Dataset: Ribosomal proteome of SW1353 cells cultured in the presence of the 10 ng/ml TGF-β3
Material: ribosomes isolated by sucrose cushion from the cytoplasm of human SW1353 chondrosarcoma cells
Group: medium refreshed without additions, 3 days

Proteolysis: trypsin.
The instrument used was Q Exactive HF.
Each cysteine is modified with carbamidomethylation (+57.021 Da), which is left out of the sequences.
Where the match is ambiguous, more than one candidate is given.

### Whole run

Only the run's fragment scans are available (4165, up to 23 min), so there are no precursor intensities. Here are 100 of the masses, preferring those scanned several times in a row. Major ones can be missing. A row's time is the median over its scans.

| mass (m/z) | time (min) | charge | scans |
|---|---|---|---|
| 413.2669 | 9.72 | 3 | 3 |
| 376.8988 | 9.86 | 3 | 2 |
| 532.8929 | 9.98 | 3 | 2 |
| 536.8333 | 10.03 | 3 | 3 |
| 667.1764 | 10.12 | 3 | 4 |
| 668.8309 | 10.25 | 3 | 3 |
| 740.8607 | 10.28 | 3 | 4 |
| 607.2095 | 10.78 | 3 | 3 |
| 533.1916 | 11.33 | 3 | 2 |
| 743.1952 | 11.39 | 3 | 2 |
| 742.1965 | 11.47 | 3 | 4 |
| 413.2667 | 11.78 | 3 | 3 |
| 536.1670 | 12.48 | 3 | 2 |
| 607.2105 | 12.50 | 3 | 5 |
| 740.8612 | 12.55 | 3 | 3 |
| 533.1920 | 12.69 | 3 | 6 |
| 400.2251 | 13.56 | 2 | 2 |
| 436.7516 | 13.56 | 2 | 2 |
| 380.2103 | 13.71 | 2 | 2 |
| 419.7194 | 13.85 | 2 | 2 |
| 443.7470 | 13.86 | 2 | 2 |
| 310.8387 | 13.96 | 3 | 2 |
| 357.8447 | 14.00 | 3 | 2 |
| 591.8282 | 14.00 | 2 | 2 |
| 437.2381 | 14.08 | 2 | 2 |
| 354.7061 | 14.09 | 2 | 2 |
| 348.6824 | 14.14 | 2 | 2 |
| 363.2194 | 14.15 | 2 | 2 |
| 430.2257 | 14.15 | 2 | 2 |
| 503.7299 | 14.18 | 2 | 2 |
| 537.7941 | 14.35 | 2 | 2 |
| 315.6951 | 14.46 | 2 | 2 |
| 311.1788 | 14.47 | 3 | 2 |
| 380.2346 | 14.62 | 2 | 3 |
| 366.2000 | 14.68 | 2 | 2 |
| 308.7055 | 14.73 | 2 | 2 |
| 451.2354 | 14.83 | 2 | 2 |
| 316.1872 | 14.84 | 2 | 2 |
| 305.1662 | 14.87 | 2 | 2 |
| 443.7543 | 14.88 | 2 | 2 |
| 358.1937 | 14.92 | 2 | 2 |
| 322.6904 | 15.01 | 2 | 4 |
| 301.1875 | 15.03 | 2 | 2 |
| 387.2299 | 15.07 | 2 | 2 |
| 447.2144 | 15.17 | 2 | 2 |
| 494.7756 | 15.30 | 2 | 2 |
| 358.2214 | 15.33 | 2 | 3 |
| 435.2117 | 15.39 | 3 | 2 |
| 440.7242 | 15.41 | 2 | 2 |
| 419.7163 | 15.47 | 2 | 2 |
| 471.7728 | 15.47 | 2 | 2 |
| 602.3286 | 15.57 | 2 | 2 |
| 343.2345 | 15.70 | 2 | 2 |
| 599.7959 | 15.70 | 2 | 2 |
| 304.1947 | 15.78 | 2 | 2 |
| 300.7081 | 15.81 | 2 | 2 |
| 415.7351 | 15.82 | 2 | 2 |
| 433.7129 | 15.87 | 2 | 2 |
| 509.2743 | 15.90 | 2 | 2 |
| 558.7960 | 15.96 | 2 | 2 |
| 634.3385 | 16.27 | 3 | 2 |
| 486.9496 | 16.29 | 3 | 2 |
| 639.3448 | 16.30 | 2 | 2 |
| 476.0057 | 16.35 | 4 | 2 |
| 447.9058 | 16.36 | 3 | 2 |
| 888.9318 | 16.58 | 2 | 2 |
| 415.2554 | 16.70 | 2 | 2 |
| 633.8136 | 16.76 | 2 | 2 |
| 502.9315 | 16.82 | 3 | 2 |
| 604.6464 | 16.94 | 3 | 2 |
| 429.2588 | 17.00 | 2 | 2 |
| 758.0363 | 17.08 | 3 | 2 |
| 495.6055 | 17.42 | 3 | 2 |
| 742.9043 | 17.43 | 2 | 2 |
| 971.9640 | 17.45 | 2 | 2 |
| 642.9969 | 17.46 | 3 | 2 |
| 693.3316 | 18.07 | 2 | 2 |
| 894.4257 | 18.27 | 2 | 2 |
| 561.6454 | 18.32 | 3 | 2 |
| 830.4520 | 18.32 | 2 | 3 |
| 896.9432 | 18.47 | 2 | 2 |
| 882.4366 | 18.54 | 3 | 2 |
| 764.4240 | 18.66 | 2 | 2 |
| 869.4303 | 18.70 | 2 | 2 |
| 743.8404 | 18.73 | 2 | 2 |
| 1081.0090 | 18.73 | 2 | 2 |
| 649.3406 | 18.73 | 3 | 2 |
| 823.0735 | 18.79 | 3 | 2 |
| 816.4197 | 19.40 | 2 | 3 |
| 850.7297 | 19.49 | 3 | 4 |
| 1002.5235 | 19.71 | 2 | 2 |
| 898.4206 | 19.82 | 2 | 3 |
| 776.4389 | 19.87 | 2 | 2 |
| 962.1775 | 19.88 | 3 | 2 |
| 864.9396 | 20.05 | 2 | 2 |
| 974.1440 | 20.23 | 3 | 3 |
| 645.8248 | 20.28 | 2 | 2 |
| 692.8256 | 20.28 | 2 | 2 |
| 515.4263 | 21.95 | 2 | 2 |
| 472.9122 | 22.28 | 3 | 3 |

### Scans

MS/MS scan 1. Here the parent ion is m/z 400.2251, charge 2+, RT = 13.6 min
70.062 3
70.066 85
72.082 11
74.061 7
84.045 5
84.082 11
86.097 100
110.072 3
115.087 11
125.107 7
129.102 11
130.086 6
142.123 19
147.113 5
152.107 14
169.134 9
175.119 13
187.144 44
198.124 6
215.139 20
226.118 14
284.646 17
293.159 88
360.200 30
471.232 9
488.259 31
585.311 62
Match: LTPQGQR (0.95)
Protein: Small ribosomal subunit protein eS19 (RPS19, P39019)
Explained peaks: 175.12 is y1, 360.20 is y3, 488.26 is y4, 585.31 is y5, 293.16 is y5++, 215.14 is b2, 471.23 is y4-NH3, 284.65 is y5-NH3++, 187.14 is a2, 198.12 is int. PQ-CO, 226.12 is int. PQ, 70.07 is imm. P, 74.06 is imm. T, 84.05 is imm. Q-NH3, 86.10 is imm. L/I

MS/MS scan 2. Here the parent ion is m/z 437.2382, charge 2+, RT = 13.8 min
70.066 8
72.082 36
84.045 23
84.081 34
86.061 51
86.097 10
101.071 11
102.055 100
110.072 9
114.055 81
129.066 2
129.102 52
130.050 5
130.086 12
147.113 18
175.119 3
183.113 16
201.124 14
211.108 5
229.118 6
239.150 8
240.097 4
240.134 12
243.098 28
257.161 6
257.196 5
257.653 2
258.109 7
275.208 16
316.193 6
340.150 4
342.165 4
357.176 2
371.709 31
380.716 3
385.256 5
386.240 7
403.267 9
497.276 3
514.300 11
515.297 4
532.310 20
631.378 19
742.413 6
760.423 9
Match: [Acetyl]-AEVEQKK (0.99)
Protein: Small ribosomal subunit protein uS19 (RPS15, P62841)
Explained peaks: 147.11 is y1, 275.21 is y2, 403.27 is y3, 532.31 is y4, 631.38 is y5, 316.19 is y5++, 760.42 is y6, 380.72 is y6++, 114.06 is b1, 243.10 is b2, 342.17 is b3, 129.10 is y1-H2O, 130.09 is y1-NH3, 257.20 is y2-H2O, 385.26 is y3-H2O, 386.24 is y3-NH3, 514.30 is y4-H2O, 257.65 is y4-H2O++, 742.41 is y6-H2O, 371.71 is y6-H2O++, 86.06 is a1, 201.12 is int. EV-CO, 211.11 is int. EV-H2O, 229.12 is int. EV, 240.10 is int. EQ-H2O, 257.16 is int. QK, 258.11 is int. EQ, 357.18 is int. VEQ, 72.08 is imm. V, 84.05 is imm. E-H2O, 84.08 is imm. K-NH3, 101.07 is imm. Q, 102.06 is imm. E

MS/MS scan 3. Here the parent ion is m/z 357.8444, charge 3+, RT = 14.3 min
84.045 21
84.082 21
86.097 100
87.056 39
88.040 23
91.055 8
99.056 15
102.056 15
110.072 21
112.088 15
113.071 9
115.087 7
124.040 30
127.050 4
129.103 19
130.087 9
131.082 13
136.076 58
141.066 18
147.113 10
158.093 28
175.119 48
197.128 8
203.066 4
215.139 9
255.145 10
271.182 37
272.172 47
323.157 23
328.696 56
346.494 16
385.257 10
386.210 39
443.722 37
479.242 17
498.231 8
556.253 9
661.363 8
Match: NADDDRIPR (0.99)
Protein: Eukaryotic translation initiation factor 3 subunit A (EIF3A, Q14152)
Explained peaks: 175.12 is y1, 272.17 is y2, 385.26 is y3, 271.18 is y4++, 328.70 is y5++, 386.21 is y6++, 443.72 is y7++, 479.24 is y8++, 255.15 is y2-NH3, 87.06 is a1, 158.09 is a2, 86.10 is imm. L/I, 88.04 is imm. D, 112.09 is imm. R-NH3

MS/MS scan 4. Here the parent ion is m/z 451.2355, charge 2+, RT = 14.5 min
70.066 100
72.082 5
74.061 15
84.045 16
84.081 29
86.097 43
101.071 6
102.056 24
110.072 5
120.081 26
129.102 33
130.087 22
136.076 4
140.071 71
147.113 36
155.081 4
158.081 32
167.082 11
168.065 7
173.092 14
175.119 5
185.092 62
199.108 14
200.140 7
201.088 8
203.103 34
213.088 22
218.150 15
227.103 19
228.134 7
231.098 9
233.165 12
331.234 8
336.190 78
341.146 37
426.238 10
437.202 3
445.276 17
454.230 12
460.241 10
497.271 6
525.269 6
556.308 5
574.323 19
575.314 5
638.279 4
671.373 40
Match: ETPENLAK (0.99)
Protein: Phenylalanine--tRNA ligase beta subunit (FARSB, Q9NSD9)
Explained peaks: 147.11 is y1, 218.15 is y2, 331.23 is y3, 445.28 is y4, 574.32 is y5, 671.37 is y6, 336.19 is y6++, 231.10 is b2, 129.10 is y1-H2O, 130.09 is y1-NH3, 200.14 is y2-H2O, 556.31 is y5-H2O, 213.09 is b2-H2O, 102.06 is a1, 203.10 is a2, 199.11 is int. TP, 227.10 is int. PE, 228.13 is int. NL, 341.15 is int. PEN, 454.23 is int. PENL, 525.27 is int. PENLA, 70.07 is imm. P, 74.06 is imm. T, 84.05 is imm. E-H2O, 84.08 is imm. K-NH3, 86.10 is imm. L/I

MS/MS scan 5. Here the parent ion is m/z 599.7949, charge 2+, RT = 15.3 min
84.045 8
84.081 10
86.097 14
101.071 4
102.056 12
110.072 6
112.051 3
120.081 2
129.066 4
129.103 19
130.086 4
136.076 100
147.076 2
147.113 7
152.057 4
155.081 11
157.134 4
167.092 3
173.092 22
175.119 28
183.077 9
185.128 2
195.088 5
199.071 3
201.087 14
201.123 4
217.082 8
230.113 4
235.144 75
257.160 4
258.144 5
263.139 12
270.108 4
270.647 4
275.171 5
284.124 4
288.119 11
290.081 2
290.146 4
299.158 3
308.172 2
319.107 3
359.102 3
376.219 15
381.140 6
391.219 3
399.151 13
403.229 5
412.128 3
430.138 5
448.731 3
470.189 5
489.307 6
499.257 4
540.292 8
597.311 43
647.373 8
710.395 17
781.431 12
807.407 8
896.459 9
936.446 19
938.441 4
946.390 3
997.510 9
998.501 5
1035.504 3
Match: YVECSALTQK (0.99)
Protein: Cell division control protein 42 homolog (CDC42, P60953) (or a close relative)
Explained peaks: 147.11 is y1, 275.17 is y2, 376.22 is y3, 489.31 is y4, 647.37 is y6, 807.41 is y7, 936.45 is y8, 263.14 is b2, 129.10 is y1-H2O, 130.09 is y1-NH3, 257.16 is y2-H2O, 258.14 is y2-NH3, 235.14 is a2, 157.13 is int. AL-CO, 185.13 is int. AL, 230.11 is int. TQ, 290.08 is int. EC, 319.11 is int. CSA, 84.05 is imm. E-H2O, 84.08 is imm. K-NH3, 86.10 is imm. L/I, 101.07 is imm. Q, 102.06 is imm. E, 136.08 is imm. Y
Likely interfering peptide: EATDAIGHLDR (2+), giving 175.12 is y1, 201.09 is b2, 290.15 is y2, 403.23 is y3, 540.29 is y4, 597.31 is y5, 710.40 is y6, 781.43 is y7, 896.46 is y8, 997.51 is y9

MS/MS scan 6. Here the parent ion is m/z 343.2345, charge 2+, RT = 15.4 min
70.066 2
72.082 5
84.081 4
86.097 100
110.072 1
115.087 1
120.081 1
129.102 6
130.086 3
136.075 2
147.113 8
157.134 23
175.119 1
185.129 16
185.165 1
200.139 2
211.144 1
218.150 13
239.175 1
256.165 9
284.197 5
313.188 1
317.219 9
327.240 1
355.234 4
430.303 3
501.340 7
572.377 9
Match: LAAIVAK (0.99)
Protein: Large ribosomal subunit protein uL13 (RPL13A, P40429)
Explained peaks: 147.11 is y1, 218.15 is y2, 317.22 is y3, 430.30 is y4, 501.34 is y5, 572.38 is y6, 185.13 is b2, 256.17 is b3, 129.10 is y1-H2O, 130.09 is y1-NH3, 200.14 is y2-H2O, 157.13 is a2, 284.20 is int. AIV, 355.23 is int. AAIV, 72.08 is imm. V, 84.08 is imm. K-NH3, 86.10 is imm. L/I

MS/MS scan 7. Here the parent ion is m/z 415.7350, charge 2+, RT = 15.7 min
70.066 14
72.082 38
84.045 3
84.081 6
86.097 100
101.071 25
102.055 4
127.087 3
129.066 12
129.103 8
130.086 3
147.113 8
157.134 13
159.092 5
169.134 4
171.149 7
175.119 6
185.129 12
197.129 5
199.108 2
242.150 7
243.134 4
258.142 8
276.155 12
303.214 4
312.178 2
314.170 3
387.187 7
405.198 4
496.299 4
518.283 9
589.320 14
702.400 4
Match: GALALEEK (0.99)
Protein: Myosin-9 (MYH9, P35579)
Explained peaks: 147.11 is y1, 276.16 is y2, 405.20 is y3, 518.28 is y4, 589.32 is y5, 702.40 is y6, 129.07 is b2, 242.15 is b3, 129.10 is y1-H2O, 130.09 is y1-NH3, 258.14 is y2-H2O, 387.19 is y3-H2O, 101.07 is a2, 157.13 is int. AL-CO, 185.13 is int. AL, 243.13 is int. LE, 314.17 is int. ALE, 84.05 is imm. E-H2O, 84.08 is imm. K-NH3, 86.10 is imm. L/I, 102.06 is imm. E

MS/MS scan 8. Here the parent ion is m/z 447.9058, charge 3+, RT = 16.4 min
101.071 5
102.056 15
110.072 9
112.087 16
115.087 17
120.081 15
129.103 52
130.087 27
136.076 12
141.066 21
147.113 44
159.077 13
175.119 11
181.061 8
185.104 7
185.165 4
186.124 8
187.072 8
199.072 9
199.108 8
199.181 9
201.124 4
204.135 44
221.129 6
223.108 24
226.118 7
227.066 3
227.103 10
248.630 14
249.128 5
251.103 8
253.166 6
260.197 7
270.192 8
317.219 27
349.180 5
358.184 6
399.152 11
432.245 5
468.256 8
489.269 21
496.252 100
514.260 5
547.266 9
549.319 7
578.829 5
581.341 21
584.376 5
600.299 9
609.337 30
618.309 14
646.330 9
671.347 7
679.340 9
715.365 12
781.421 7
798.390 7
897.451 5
Match: EDLRLPEGDLGK (0.99)
Protein: Eukaryotic translation initiation factor 5A-1 (EIF5A, P63241) (or a close relative)
Explained peaks: 147.11 is y1, 204.14 is y2, 317.22 is y3, 432.25 is y4, 489.27 is y5, 618.31 is y6, 715.37 is y7, 358.18 is y7++, 549.32 is y10++, 514.26 is b4, 129.10 is y1-H2O, 130.09 is y1-NH3, 186.12 is y2-H2O, 600.30 is y6-H2O, 349.18 is y7-H2O++, 227.07 is b2-H2O, 496.25 is b4-H2O, 248.63 is b4-H2O++, 609.34 is b5-H2O, 102.06 is a1, 159.08 is int. EG-CO, 187.07 is int. EG, 199.11 is int. PE-CO, 227.10 is int. PE, 270.19 is int. LR, 399.15 is int. PEGD, 112.09 is imm. R-NH3

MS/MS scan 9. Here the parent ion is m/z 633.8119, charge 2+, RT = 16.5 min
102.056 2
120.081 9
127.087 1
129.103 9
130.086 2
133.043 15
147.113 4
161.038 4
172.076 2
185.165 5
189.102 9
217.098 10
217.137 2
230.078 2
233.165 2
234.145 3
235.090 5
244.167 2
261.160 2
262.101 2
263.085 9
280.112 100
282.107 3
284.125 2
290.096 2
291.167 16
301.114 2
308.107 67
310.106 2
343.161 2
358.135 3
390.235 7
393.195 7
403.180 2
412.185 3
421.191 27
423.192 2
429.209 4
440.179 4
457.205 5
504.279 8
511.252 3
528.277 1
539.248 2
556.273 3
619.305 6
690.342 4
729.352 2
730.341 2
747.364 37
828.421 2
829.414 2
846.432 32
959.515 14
Match: CFIVGADNVGSK (0.99)
Protein: Large ribosomal subunit protein uL10 (RPLP0, P05388) (or a close relative)
Explained peaks: 147.11 is y1, 234.15 is y2, 291.17 is y3, 390.24 is y4, 504.28 is y5, 619.31 is y6, 690.34 is y7, 747.36 is y8, 846.43 is y9, 959.52 is y10, 308.11 is b2, 421.19 is b3, 129.10 is y1-H2O, 130.09 is y1-NH3, 729.35 is y8-H2O, 730.34 is y8-NH3, 828.42 is y9-H2O, 829.41 is y9-NH3, 290.10 is b2-H2O, 403.18 is b3-H2O, 133.04 is a1, 280.11 is a2, 393.20 is a3, 230.08 is int. DN, 233.17 is int. FI-CO, 261.16 is int. FI, 301.11 is int. ADN, 343.16 is int. VGAD, 358.14 is int. GADN, 120.08 is imm. F

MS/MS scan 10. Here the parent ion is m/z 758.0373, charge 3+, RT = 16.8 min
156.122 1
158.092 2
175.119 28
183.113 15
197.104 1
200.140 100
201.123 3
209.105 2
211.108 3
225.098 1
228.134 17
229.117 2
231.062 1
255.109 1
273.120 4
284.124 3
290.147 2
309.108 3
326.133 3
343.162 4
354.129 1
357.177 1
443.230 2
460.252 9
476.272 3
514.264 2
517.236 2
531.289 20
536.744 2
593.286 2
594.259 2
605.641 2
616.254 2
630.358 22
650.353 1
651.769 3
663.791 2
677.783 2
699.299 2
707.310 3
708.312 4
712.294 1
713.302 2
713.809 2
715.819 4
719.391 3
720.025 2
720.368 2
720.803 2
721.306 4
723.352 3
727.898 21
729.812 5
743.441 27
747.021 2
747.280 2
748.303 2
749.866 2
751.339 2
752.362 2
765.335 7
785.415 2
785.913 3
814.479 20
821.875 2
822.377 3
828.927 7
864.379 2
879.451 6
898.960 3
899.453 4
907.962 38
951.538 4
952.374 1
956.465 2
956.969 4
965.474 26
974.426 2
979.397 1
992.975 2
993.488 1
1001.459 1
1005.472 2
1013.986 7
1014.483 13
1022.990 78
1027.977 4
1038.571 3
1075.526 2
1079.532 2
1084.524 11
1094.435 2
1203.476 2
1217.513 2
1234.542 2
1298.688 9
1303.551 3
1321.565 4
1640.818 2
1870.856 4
Match: NIDDGTSDRPYSHALVAGIDR (0.99)
Protein: Large ribosomal subunit protein eL27 (RPL27, P61353)
Explained peaks: 175.12 is y1, 290.15 is y2, 460.25 is y4, 531.29 is y5, 630.36 is y6, 743.44 is y7, 814.48 is y8, 951.54 is y9, 476.27 is y9++, 1038.57 is y10, 1298.69 is y12, 727.90 is y13++, 785.42 is y14++, 828.93 is y15++, 879.45 is y16++, 907.96 is y17++, 965.47 is y18++, 1022.99 is y19++, 1079.53 is y20++, 720.03 is y20+++, 228.13 is b2, 343.16 is b3, 616.25 is b6, 974.43 is b9, 1234.54 is b11, 1321.57 is b12, 729.81 is b13++, 765.34 is b14++, 821.88 is b15++, 158.09 is y1-NH3, 273.12 is y2-NH3, 443.23 is y4-NH3, 514.26 is y5-NH3, 719.39 is y13-NH3++, 898.96 is y17-H2O++, 899.45 is y17-NH3++, 956.47 is y18-H2O++, 956.97 is y18-NH3++, 1013.99 is y19-H2O++, 1014.48 is y19-NH3++, 211.11 is b2-NH3, 326.13 is b3-NH3, 1217.51 is b11-NH3, 1303.55 is b12-H2O, 721.31 is b13-NH3++, 200.14 is a2, 752.36 is prec-NH3+++, 197.10 is int. SH-CO, 201.12 is int. ID-CO, 209.11 is int. HA, 225.10 is int. SH, 229.12 is int. ID, 231.06 is int. DD, 357.18 is int. AGID, 785.91 is y14++ M+1, 822.38 is b15++ M+1

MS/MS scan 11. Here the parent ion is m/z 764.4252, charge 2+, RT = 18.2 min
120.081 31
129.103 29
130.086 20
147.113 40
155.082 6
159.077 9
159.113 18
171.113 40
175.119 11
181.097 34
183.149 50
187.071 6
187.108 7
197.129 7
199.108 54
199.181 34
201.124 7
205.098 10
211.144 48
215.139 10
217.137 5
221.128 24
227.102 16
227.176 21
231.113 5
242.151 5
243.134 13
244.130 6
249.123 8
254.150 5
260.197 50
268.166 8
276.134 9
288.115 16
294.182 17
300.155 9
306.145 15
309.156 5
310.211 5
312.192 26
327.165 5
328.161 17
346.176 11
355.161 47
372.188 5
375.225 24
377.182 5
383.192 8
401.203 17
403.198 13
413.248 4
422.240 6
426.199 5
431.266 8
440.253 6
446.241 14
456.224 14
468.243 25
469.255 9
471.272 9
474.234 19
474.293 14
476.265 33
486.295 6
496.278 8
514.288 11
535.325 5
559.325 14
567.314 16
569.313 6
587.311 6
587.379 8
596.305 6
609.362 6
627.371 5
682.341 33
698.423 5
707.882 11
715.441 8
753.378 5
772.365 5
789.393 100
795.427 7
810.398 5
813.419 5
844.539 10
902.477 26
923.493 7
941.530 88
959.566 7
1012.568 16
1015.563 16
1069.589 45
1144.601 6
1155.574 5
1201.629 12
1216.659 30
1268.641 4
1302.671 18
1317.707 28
Match: LPTFGAPEQLVDLK (0.99)
Protein: E3 ubiquitin/ISG15 ligase TRIM25 (TRIM25, Q14258)
Explained peaks: 147.11 is y1, 260.20 is y2, 375.23 is y3, 474.29 is y4, 587.38 is y5, 715.44 is y6, 941.53 is y8, 471.27 is y8++, 1012.57 is y9, 1069.59 is y10, 1216.66 is y11, 1317.71 is y12, 707.88 is y13++, 211.14 is b2, 312.19 is b3, 813.42 is b8, 129.10 is y1-H2O, 130.09 is y1-NH3, 294.18 is b3-H2O, 569.31 is b6-H2O, 183.15 is a2, 276.13 is int. FGA, 306.15 is int. TFG, 346.18 is int. PTF, 355.16 is int. PEQ, 377.18 is int. TFGA, 403.20 is int. PTFG, 426.20 is int. APEQ, 468.24 is int. PEQL, 474.23 is int. PTFGA, 567.31 is int. PEQLV, 682.34 is int. PEQLVD, 120.08 is imm. F

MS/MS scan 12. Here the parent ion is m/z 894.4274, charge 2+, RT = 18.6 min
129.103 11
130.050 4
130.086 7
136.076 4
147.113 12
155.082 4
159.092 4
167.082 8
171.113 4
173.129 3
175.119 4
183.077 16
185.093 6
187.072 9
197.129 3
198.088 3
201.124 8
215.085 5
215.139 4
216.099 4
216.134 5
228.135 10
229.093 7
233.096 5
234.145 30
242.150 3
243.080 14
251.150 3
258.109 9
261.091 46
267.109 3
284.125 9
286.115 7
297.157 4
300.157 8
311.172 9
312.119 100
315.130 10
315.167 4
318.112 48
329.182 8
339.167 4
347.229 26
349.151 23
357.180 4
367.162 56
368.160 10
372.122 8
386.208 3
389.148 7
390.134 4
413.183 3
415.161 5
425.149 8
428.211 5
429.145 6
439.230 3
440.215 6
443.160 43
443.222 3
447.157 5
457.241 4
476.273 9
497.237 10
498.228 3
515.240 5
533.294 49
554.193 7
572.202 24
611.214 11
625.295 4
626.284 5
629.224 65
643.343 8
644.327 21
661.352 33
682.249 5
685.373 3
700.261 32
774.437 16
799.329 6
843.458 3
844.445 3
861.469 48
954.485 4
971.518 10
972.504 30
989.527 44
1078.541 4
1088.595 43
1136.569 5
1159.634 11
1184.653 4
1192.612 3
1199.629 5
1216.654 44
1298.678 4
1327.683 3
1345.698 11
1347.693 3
Match: [Gln->pyro-Glu]-QAEMEGAVQSIQGELSK (0.99)
Protein: Caveolae-associated protein 1 (CAVIN1, Q6NZI2)
Explained peaks: 147.11 is y1, 234.15 is y2, 347.23 is y3, 476.27 is y4, 533.29 is y5, 661.35 is y6, 774.44 is y7, 861.47 is y8, 989.53 is y9, 1088.60 is y10, 1159.63 is y11, 1216.65 is y12, 1345.70 is y13, 183.08 is b2, 312.12 is b3, 443.16 is b4, 572.20 is b5, 629.22 is b6, 700.26 is b7, 799.33 is b8, 129.10 is y1-H2O, 130.09 is y1-NH3, 216.13 is y2-H2O, 643.34 is y6-H2O, 644.33 is y6-NH3, 843.46 is y8-H2O, 844.45 is y8-NH3, 971.52 is y9-H2O, 972.50 is y9-NH3, 1199.63 is y12-NH3, 1327.68 is y13-H2O, 425.15 is b4-H2O, 554.19 is b5-H2O, 611.21 is b6-H2O, 682.25 is b7-H2O, 155.08 is a2, 284.13 is a3, 171.11 is int. AV, 173.13 is int. SI-CO, 187.07 is int. EG, 198.09 is int. QS-H2O, 201.12 is int. SI, 216.10 is int. QS, 228.14 is int. VQ, 233.10 is int. EM-CO, 242.15 is int. IQ, 243.08 is int. EM-H2O, 258.11 is int. EGA, 261.09 is int. EM, 297.16 is int. VQS-H2O, 300.16 is int. GEL, 311.17 is int. QSI-H2O, 315.13 is int. QGE, 315.17 is int. VQS, 318.11 is int. MEG, 329.18 is int. QSI, 357.18 is int. EGAV, 372.12 is int. EME-H2O, 389.15 is int. MEGA, 390.13 is int. EME, 428.21 is int. IQGE, 447.16 is int. EMEG, 457.24 is int. QSIQ

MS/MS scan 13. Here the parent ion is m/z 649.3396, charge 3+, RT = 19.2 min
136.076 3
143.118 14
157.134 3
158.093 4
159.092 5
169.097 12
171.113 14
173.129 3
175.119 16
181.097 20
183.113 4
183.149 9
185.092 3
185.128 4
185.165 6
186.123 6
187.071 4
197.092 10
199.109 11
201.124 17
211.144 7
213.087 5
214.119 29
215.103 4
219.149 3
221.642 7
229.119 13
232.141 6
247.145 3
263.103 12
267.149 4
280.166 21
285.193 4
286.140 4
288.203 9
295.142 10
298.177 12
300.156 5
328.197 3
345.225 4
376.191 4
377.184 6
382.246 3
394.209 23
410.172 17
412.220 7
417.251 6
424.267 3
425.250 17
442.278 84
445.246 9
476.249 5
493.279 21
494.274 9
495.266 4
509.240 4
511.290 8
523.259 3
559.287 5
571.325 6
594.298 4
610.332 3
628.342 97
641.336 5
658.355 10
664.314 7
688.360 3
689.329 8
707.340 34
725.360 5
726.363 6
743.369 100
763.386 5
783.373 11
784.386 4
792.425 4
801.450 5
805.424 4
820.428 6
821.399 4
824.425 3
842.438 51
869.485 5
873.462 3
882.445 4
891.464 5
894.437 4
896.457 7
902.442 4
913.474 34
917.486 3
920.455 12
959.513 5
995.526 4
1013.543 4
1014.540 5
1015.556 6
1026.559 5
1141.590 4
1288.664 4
Match: VNPTVFFDIAVDGEPLGR (0.99)
Protein: Peptidyl-prolyl cis-trans isomerase A (PPIA, P62937)
Explained peaks: 175.12 is y1, 232.14 is y2, 345.23 is y3, 442.28 is y4, 221.64 is y4++, 571.33 is y5, 628.34 is y6, 743.37 is y7, 842.44 is y8, 913.47 is y9, 1026.56 is y10, 1141.59 is y11, 1288.66 is y12, 214.12 is b2, 412.22 is b4, 511.29 is b5, 658.36 is b6, 805.42 is b7, 920.46 is b8, 158.09 is y1-NH3, 328.20 is y3-NH3, 424.27 is y4-H2O, 425.25 is y4-NH3, 610.33 is y6-H2O, 725.36 is y7-H2O, 824.43 is y8-H2O, 896.46 is y9-NH3, 197.09 is b2-NH3, 394.21 is b4-H2O, 493.28 is b5-H2O, 641.34 is b6-NH3, 902.44 is b8-H2O, 186.12 is a2, 143.12 is int. AV-CO, 157.13 is int. IA-CO, 171.11 is int. AV, 173.13 is int. TV-CO, 181.10 is int. PT-H2O, 183.11 is int. TV-H2O, 183.15 is int. PL-CO, 185.13 is int. IA, 187.07 is int. GE, 199.11 is int. PT, 201.12 is int. TV, 211.14 is int. PL, 215.10 is int. VD, 219.15 is int. VF-CO, 229.12 is int. DI, 247.15 is int. VF, 263.10 is int. FD, 267.15 is int. FF-CO, 280.17 is int. PTV-H2O, 286.14 is int. AVD, 295.14 is int. FF, 298.18 is int. PTV, 300.16 is int. DIA, 410.17 is int. FFD, 445.25 is int. PTVF, 509.24 is int. VFFD, 523.26 is int. FFDI, 707.34 is int. PTVFFD

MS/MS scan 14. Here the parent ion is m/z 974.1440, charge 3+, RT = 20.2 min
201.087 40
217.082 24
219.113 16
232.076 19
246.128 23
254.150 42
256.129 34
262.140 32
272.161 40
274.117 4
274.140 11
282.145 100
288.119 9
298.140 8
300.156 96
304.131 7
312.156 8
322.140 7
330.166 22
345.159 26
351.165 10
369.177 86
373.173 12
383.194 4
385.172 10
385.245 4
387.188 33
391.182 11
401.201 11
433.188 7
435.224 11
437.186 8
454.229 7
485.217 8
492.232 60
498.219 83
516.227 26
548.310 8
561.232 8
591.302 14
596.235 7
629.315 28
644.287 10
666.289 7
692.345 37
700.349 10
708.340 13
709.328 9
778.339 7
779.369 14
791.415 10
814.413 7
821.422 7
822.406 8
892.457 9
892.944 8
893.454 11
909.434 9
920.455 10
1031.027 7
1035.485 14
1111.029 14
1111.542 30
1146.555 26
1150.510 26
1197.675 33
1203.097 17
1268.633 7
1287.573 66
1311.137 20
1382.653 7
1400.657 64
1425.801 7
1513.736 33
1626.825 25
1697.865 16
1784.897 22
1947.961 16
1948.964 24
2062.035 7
Match: [Acetyl]-ASVSELACIYSALILHDDEVTVTEDK (0.99)
Protein: Large ribosomal subunit protein P1 (RPLP1, P05386)
Explained peaks: 262.14 is y2, 391.18 is y3, 492.23 is y4, 591.30 is y5, 692.35 is y6, 791.42 is y7, 920.46 is y8, 1035.49 is y9, 1150.51 is y10, 1287.57 is y11, 644.29 is y11++, 1400.66 is y12, 1513.74 is y13, 1626.83 is y14, 1697.87 is y15, 1784.90 is y16, 892.94 is y16++, 1947.96 is y17, 1031.03 is y18++, 1111.03 is y19++, 1146.56 is y20++, 1203.10 is y21++, 1311.14 is y23++, 201.09 is b2, 300.16 is b3, 387.19 is b4, 516.23 is b5, 629.32 is b6, 700.35 is b7, 373.17 is y3-H2O, 1382.65 is y12-H2O, 282.15 is b3-H2O, 369.18 is b4-H2O, 498.22 is b5-H2O, 272.16 is a3, 217.08 is int. SE, 232.08 is int. AC, 256.13 is int. SVS-H2O, 274.14 is int. SVS, 304.13 is int. YSA-H2O, 312.16 is int. SEL-H2O, 322.14 is int. YSA, 330.17 is int. SEL, 345.16 is int. LAC, 385.25 is int. SALI, 401.20 is int. SELA, 435.22 is int. IYSA, 437.19 is int. CIY, 893.45 is y16++ M+1, 1948.96 is y17 M+1

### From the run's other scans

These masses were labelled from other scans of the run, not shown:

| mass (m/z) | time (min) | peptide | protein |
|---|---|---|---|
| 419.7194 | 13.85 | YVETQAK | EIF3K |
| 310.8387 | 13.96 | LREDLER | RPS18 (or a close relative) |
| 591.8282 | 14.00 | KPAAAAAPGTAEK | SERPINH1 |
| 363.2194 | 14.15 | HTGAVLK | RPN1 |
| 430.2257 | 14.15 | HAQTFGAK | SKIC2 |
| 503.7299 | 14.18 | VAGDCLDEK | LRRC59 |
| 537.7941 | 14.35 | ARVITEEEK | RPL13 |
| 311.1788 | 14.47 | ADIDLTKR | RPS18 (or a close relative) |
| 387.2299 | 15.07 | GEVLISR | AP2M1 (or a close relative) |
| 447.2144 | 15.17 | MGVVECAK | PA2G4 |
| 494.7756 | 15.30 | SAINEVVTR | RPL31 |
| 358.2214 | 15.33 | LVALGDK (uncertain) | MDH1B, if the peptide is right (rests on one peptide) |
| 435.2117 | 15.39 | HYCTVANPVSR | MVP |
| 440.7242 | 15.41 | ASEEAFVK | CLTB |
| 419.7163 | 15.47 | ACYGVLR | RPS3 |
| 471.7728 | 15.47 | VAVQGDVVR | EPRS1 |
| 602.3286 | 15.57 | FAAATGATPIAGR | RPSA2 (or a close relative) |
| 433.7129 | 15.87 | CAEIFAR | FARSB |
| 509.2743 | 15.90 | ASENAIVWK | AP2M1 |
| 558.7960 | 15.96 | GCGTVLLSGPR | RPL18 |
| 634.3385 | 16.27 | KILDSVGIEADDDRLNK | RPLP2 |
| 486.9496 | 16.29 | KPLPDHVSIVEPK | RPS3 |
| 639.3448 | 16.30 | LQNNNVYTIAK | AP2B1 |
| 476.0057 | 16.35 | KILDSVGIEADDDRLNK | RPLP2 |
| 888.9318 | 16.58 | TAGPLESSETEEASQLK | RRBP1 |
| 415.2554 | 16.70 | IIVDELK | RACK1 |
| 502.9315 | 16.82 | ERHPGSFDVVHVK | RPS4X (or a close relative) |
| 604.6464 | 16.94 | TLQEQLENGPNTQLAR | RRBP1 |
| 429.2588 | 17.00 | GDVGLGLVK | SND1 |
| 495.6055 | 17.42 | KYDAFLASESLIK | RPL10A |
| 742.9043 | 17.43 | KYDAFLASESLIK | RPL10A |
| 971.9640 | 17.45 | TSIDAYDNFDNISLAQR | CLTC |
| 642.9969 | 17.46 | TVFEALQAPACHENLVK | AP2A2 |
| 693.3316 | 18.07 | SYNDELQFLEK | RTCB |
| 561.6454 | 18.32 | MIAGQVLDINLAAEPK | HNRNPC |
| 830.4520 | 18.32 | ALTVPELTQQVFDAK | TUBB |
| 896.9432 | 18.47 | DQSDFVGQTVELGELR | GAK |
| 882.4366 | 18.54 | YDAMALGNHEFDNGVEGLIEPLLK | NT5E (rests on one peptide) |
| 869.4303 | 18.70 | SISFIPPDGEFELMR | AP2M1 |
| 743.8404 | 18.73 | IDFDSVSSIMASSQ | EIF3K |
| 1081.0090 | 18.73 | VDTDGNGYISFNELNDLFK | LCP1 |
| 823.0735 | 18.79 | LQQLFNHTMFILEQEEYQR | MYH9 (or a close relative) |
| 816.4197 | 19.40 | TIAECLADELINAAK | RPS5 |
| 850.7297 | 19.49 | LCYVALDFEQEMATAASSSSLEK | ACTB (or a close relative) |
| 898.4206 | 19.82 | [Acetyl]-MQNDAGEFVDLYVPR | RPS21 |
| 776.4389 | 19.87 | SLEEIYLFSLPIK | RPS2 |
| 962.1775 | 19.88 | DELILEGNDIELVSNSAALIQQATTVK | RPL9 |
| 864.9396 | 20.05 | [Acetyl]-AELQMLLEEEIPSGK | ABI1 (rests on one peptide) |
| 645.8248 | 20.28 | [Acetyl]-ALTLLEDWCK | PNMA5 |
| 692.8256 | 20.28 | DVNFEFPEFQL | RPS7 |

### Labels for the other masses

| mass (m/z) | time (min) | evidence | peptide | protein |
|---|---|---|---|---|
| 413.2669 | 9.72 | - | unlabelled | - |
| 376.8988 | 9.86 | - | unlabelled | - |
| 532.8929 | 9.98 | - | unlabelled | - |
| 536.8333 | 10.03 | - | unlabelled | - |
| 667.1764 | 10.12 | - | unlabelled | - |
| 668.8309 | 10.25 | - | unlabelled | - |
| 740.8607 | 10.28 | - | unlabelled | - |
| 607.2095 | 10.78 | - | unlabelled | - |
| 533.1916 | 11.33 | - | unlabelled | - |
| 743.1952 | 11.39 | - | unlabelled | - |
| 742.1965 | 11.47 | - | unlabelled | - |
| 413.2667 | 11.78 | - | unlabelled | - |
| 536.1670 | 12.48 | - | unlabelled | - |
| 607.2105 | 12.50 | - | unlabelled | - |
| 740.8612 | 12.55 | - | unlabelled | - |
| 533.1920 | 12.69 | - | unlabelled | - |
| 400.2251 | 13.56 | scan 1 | LTPQGQR | RPS19 |
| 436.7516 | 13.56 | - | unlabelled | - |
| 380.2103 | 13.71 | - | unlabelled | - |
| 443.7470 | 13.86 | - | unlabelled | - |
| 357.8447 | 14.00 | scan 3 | NADDDRIPR | EIF3A |
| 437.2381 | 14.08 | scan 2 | [Acetyl]-AEVEQKK | RPS15 |
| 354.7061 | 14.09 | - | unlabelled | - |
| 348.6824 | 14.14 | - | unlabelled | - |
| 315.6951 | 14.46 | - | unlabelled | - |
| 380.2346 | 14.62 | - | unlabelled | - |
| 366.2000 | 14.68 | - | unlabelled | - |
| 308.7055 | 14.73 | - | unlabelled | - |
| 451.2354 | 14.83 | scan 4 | ETPENLAK | FARSB |
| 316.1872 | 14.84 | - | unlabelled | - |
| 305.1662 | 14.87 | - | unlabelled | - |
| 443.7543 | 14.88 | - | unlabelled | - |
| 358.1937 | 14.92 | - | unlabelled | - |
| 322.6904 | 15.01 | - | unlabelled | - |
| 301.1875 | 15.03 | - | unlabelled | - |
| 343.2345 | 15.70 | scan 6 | LAAIVAK | RPL13A |
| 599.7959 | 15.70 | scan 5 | YVECSALTQK | CDC42 (or a close relative) |
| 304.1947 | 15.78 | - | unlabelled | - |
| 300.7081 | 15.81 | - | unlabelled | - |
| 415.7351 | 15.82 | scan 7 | GALALEEK | MYH9 |
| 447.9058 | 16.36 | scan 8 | EDLRLPEGDLGK | EIF5A (or a close relative) |
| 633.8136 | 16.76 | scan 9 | CFIVGADNVGSK | RPLP0 (or a close relative) |
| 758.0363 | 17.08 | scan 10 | NIDDGTSDRPYSHALVAGIDR | RPL27 |
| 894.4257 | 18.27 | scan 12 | [Gln->pyro-Glu]-QAEMEGAVQSIQGELSK | CAVIN1 |
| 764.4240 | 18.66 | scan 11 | LPTFGAPEQLVDLK | TRIM25 |
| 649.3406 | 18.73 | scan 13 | VNPTVFFDIAVDGEPLGR | PPIA |
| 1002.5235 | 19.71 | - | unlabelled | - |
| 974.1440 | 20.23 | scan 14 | [Acetyl]-ASVSELACIYSALILHDDEVTVTEDK | RPLP1 |
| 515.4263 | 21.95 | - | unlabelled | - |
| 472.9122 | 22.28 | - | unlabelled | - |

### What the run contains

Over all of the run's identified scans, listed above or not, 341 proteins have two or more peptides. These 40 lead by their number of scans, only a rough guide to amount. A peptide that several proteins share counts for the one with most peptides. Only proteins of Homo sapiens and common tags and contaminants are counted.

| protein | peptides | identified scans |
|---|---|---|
| Myosin-9 (MYH9, P35579) | 100 | 145 |
| Clathrin heavy chain 1 (CLTC, Q00610) | 63 | 86 |
| Major vault protein (MVP, Q14764) | 45 | 58 |
| Actin, cytoplasmic 1 (ACTB, P60709) | 24 | 48 |
| Staphylococcal nuclease domain-containing protein 1 (SND1, Q7KZF4) | 35 | 42 |
| Ribosome-binding protein 1 (RRBP1, Q9P2E9) | 37 | 41 |
| Eukaryotic translation initiation factor 3 subunit A (EIF3A, Q14152) | 33 | 40 |
| Filamin-A (FLNA, P21333) | 35 | 36 |
| Heterogeneous nuclear ribonucleoprotein Q (SYNCRIP, O60506) | 19 | 30 |
| Vigilin (HDLBP, Q00341) | 25 | 25 |
| Ras GTPase-activating-like protein IQGAP1 (IQGAP1, P46940) | 24 | 25 |
| Eukaryotic translation initiation factor 3 subunit C (EIF3C, Q99613) | 20 | 25 |
| SERPINE1 mRNA-binding protein 1 (SERBP1, Q8NC51) | 17 | 25 |
| Large ribosomal subunit protein uL4 (RPL4, P36578) | 21 | 24 |
| Large ribosomal subunit protein uL3 (RPL3, P39023) | 19 | 24 |
| Large ribosomal subunit protein uL18 (RPL5, P46777) | 15 | 24 |
| Nucleolin (NCL, P19338) | 22 | 23 |
| AP-2 complex subunit beta (AP2B1, P63010) | 20 | 23 |
| Interleukin enhancer-binding factor 3 (ILF3, Q12906) | 19 | 23 |
| Large ribosomal subunit protein uL1 (RPL10A, P62906) | 15 | 23 |
| Small ribosomal subunit protein eS1 (RPS3A, P61247) | 15 | 23 |
| Bifunctional glutamate/proline--tRNA ligase (EPRS1, P07814) | 22 | 22 |
| Small ribosomal subunit protein uS3 (RPS3, P23396) | 17 | 22 |
| Large ribosomal subunit protein uL10 (RPLP0, P05388) | 14 | 21 |
| Small ribosomal subunit protein eS7 (RPS7, P62081) | 11 | 21 |
| Polyadenylate-binding protein 1 (PABPC1, P11940) | 18 | 20 |
| Small ribosomal subunit protein RACK1 (RACK1, P63244) | 15 | 20 |
| Small ribosomal subunit protein eS4, X isoform (RPS4X, P62701) | 15 | 20 |
| Collagen alpha-1(I) chain (COL1A1, P02452) | 19 | 19 |
| Phenylalanine--tRNA ligase beta subunit (FARSB, Q9NSD9) | 18 | 19 |
| Large ribosomal subunit protein uL30 (RPL7, P18124) | 14 | 19 |
| Large ribosomal subunit protein uL22 (RPL17, P18621) | 12 | 19 |
| AP-2 complex subunit alpha-1 (AP2A1, O95782) | 16 | 18 |
| Heterogeneous nuclear ribonucleoprotein U (HNRNPU, Q00839) | 16 | 17 |
| E3 ubiquitin/ISG15 ligase TRIM25 (TRIM25, Q14258) | 16 | 17 |
| Small ribosomal subunit protein uS7 (RPS5, P46782) | 11 | 17 |
| Small ribosomal subunit protein eS12 (RPS12, P25398) | 9 | 17 |
| Coiled-coil domain-containing protein 124 (CCDC124, Q96CT7) | 13 | 16 |
| Small ribosomal subunit protein uS5 (RPS2, P15880) | 12 | 16 |
| Large ribosomal subunit protein eL8 (RPL7A, P62424) | 11 | 16 |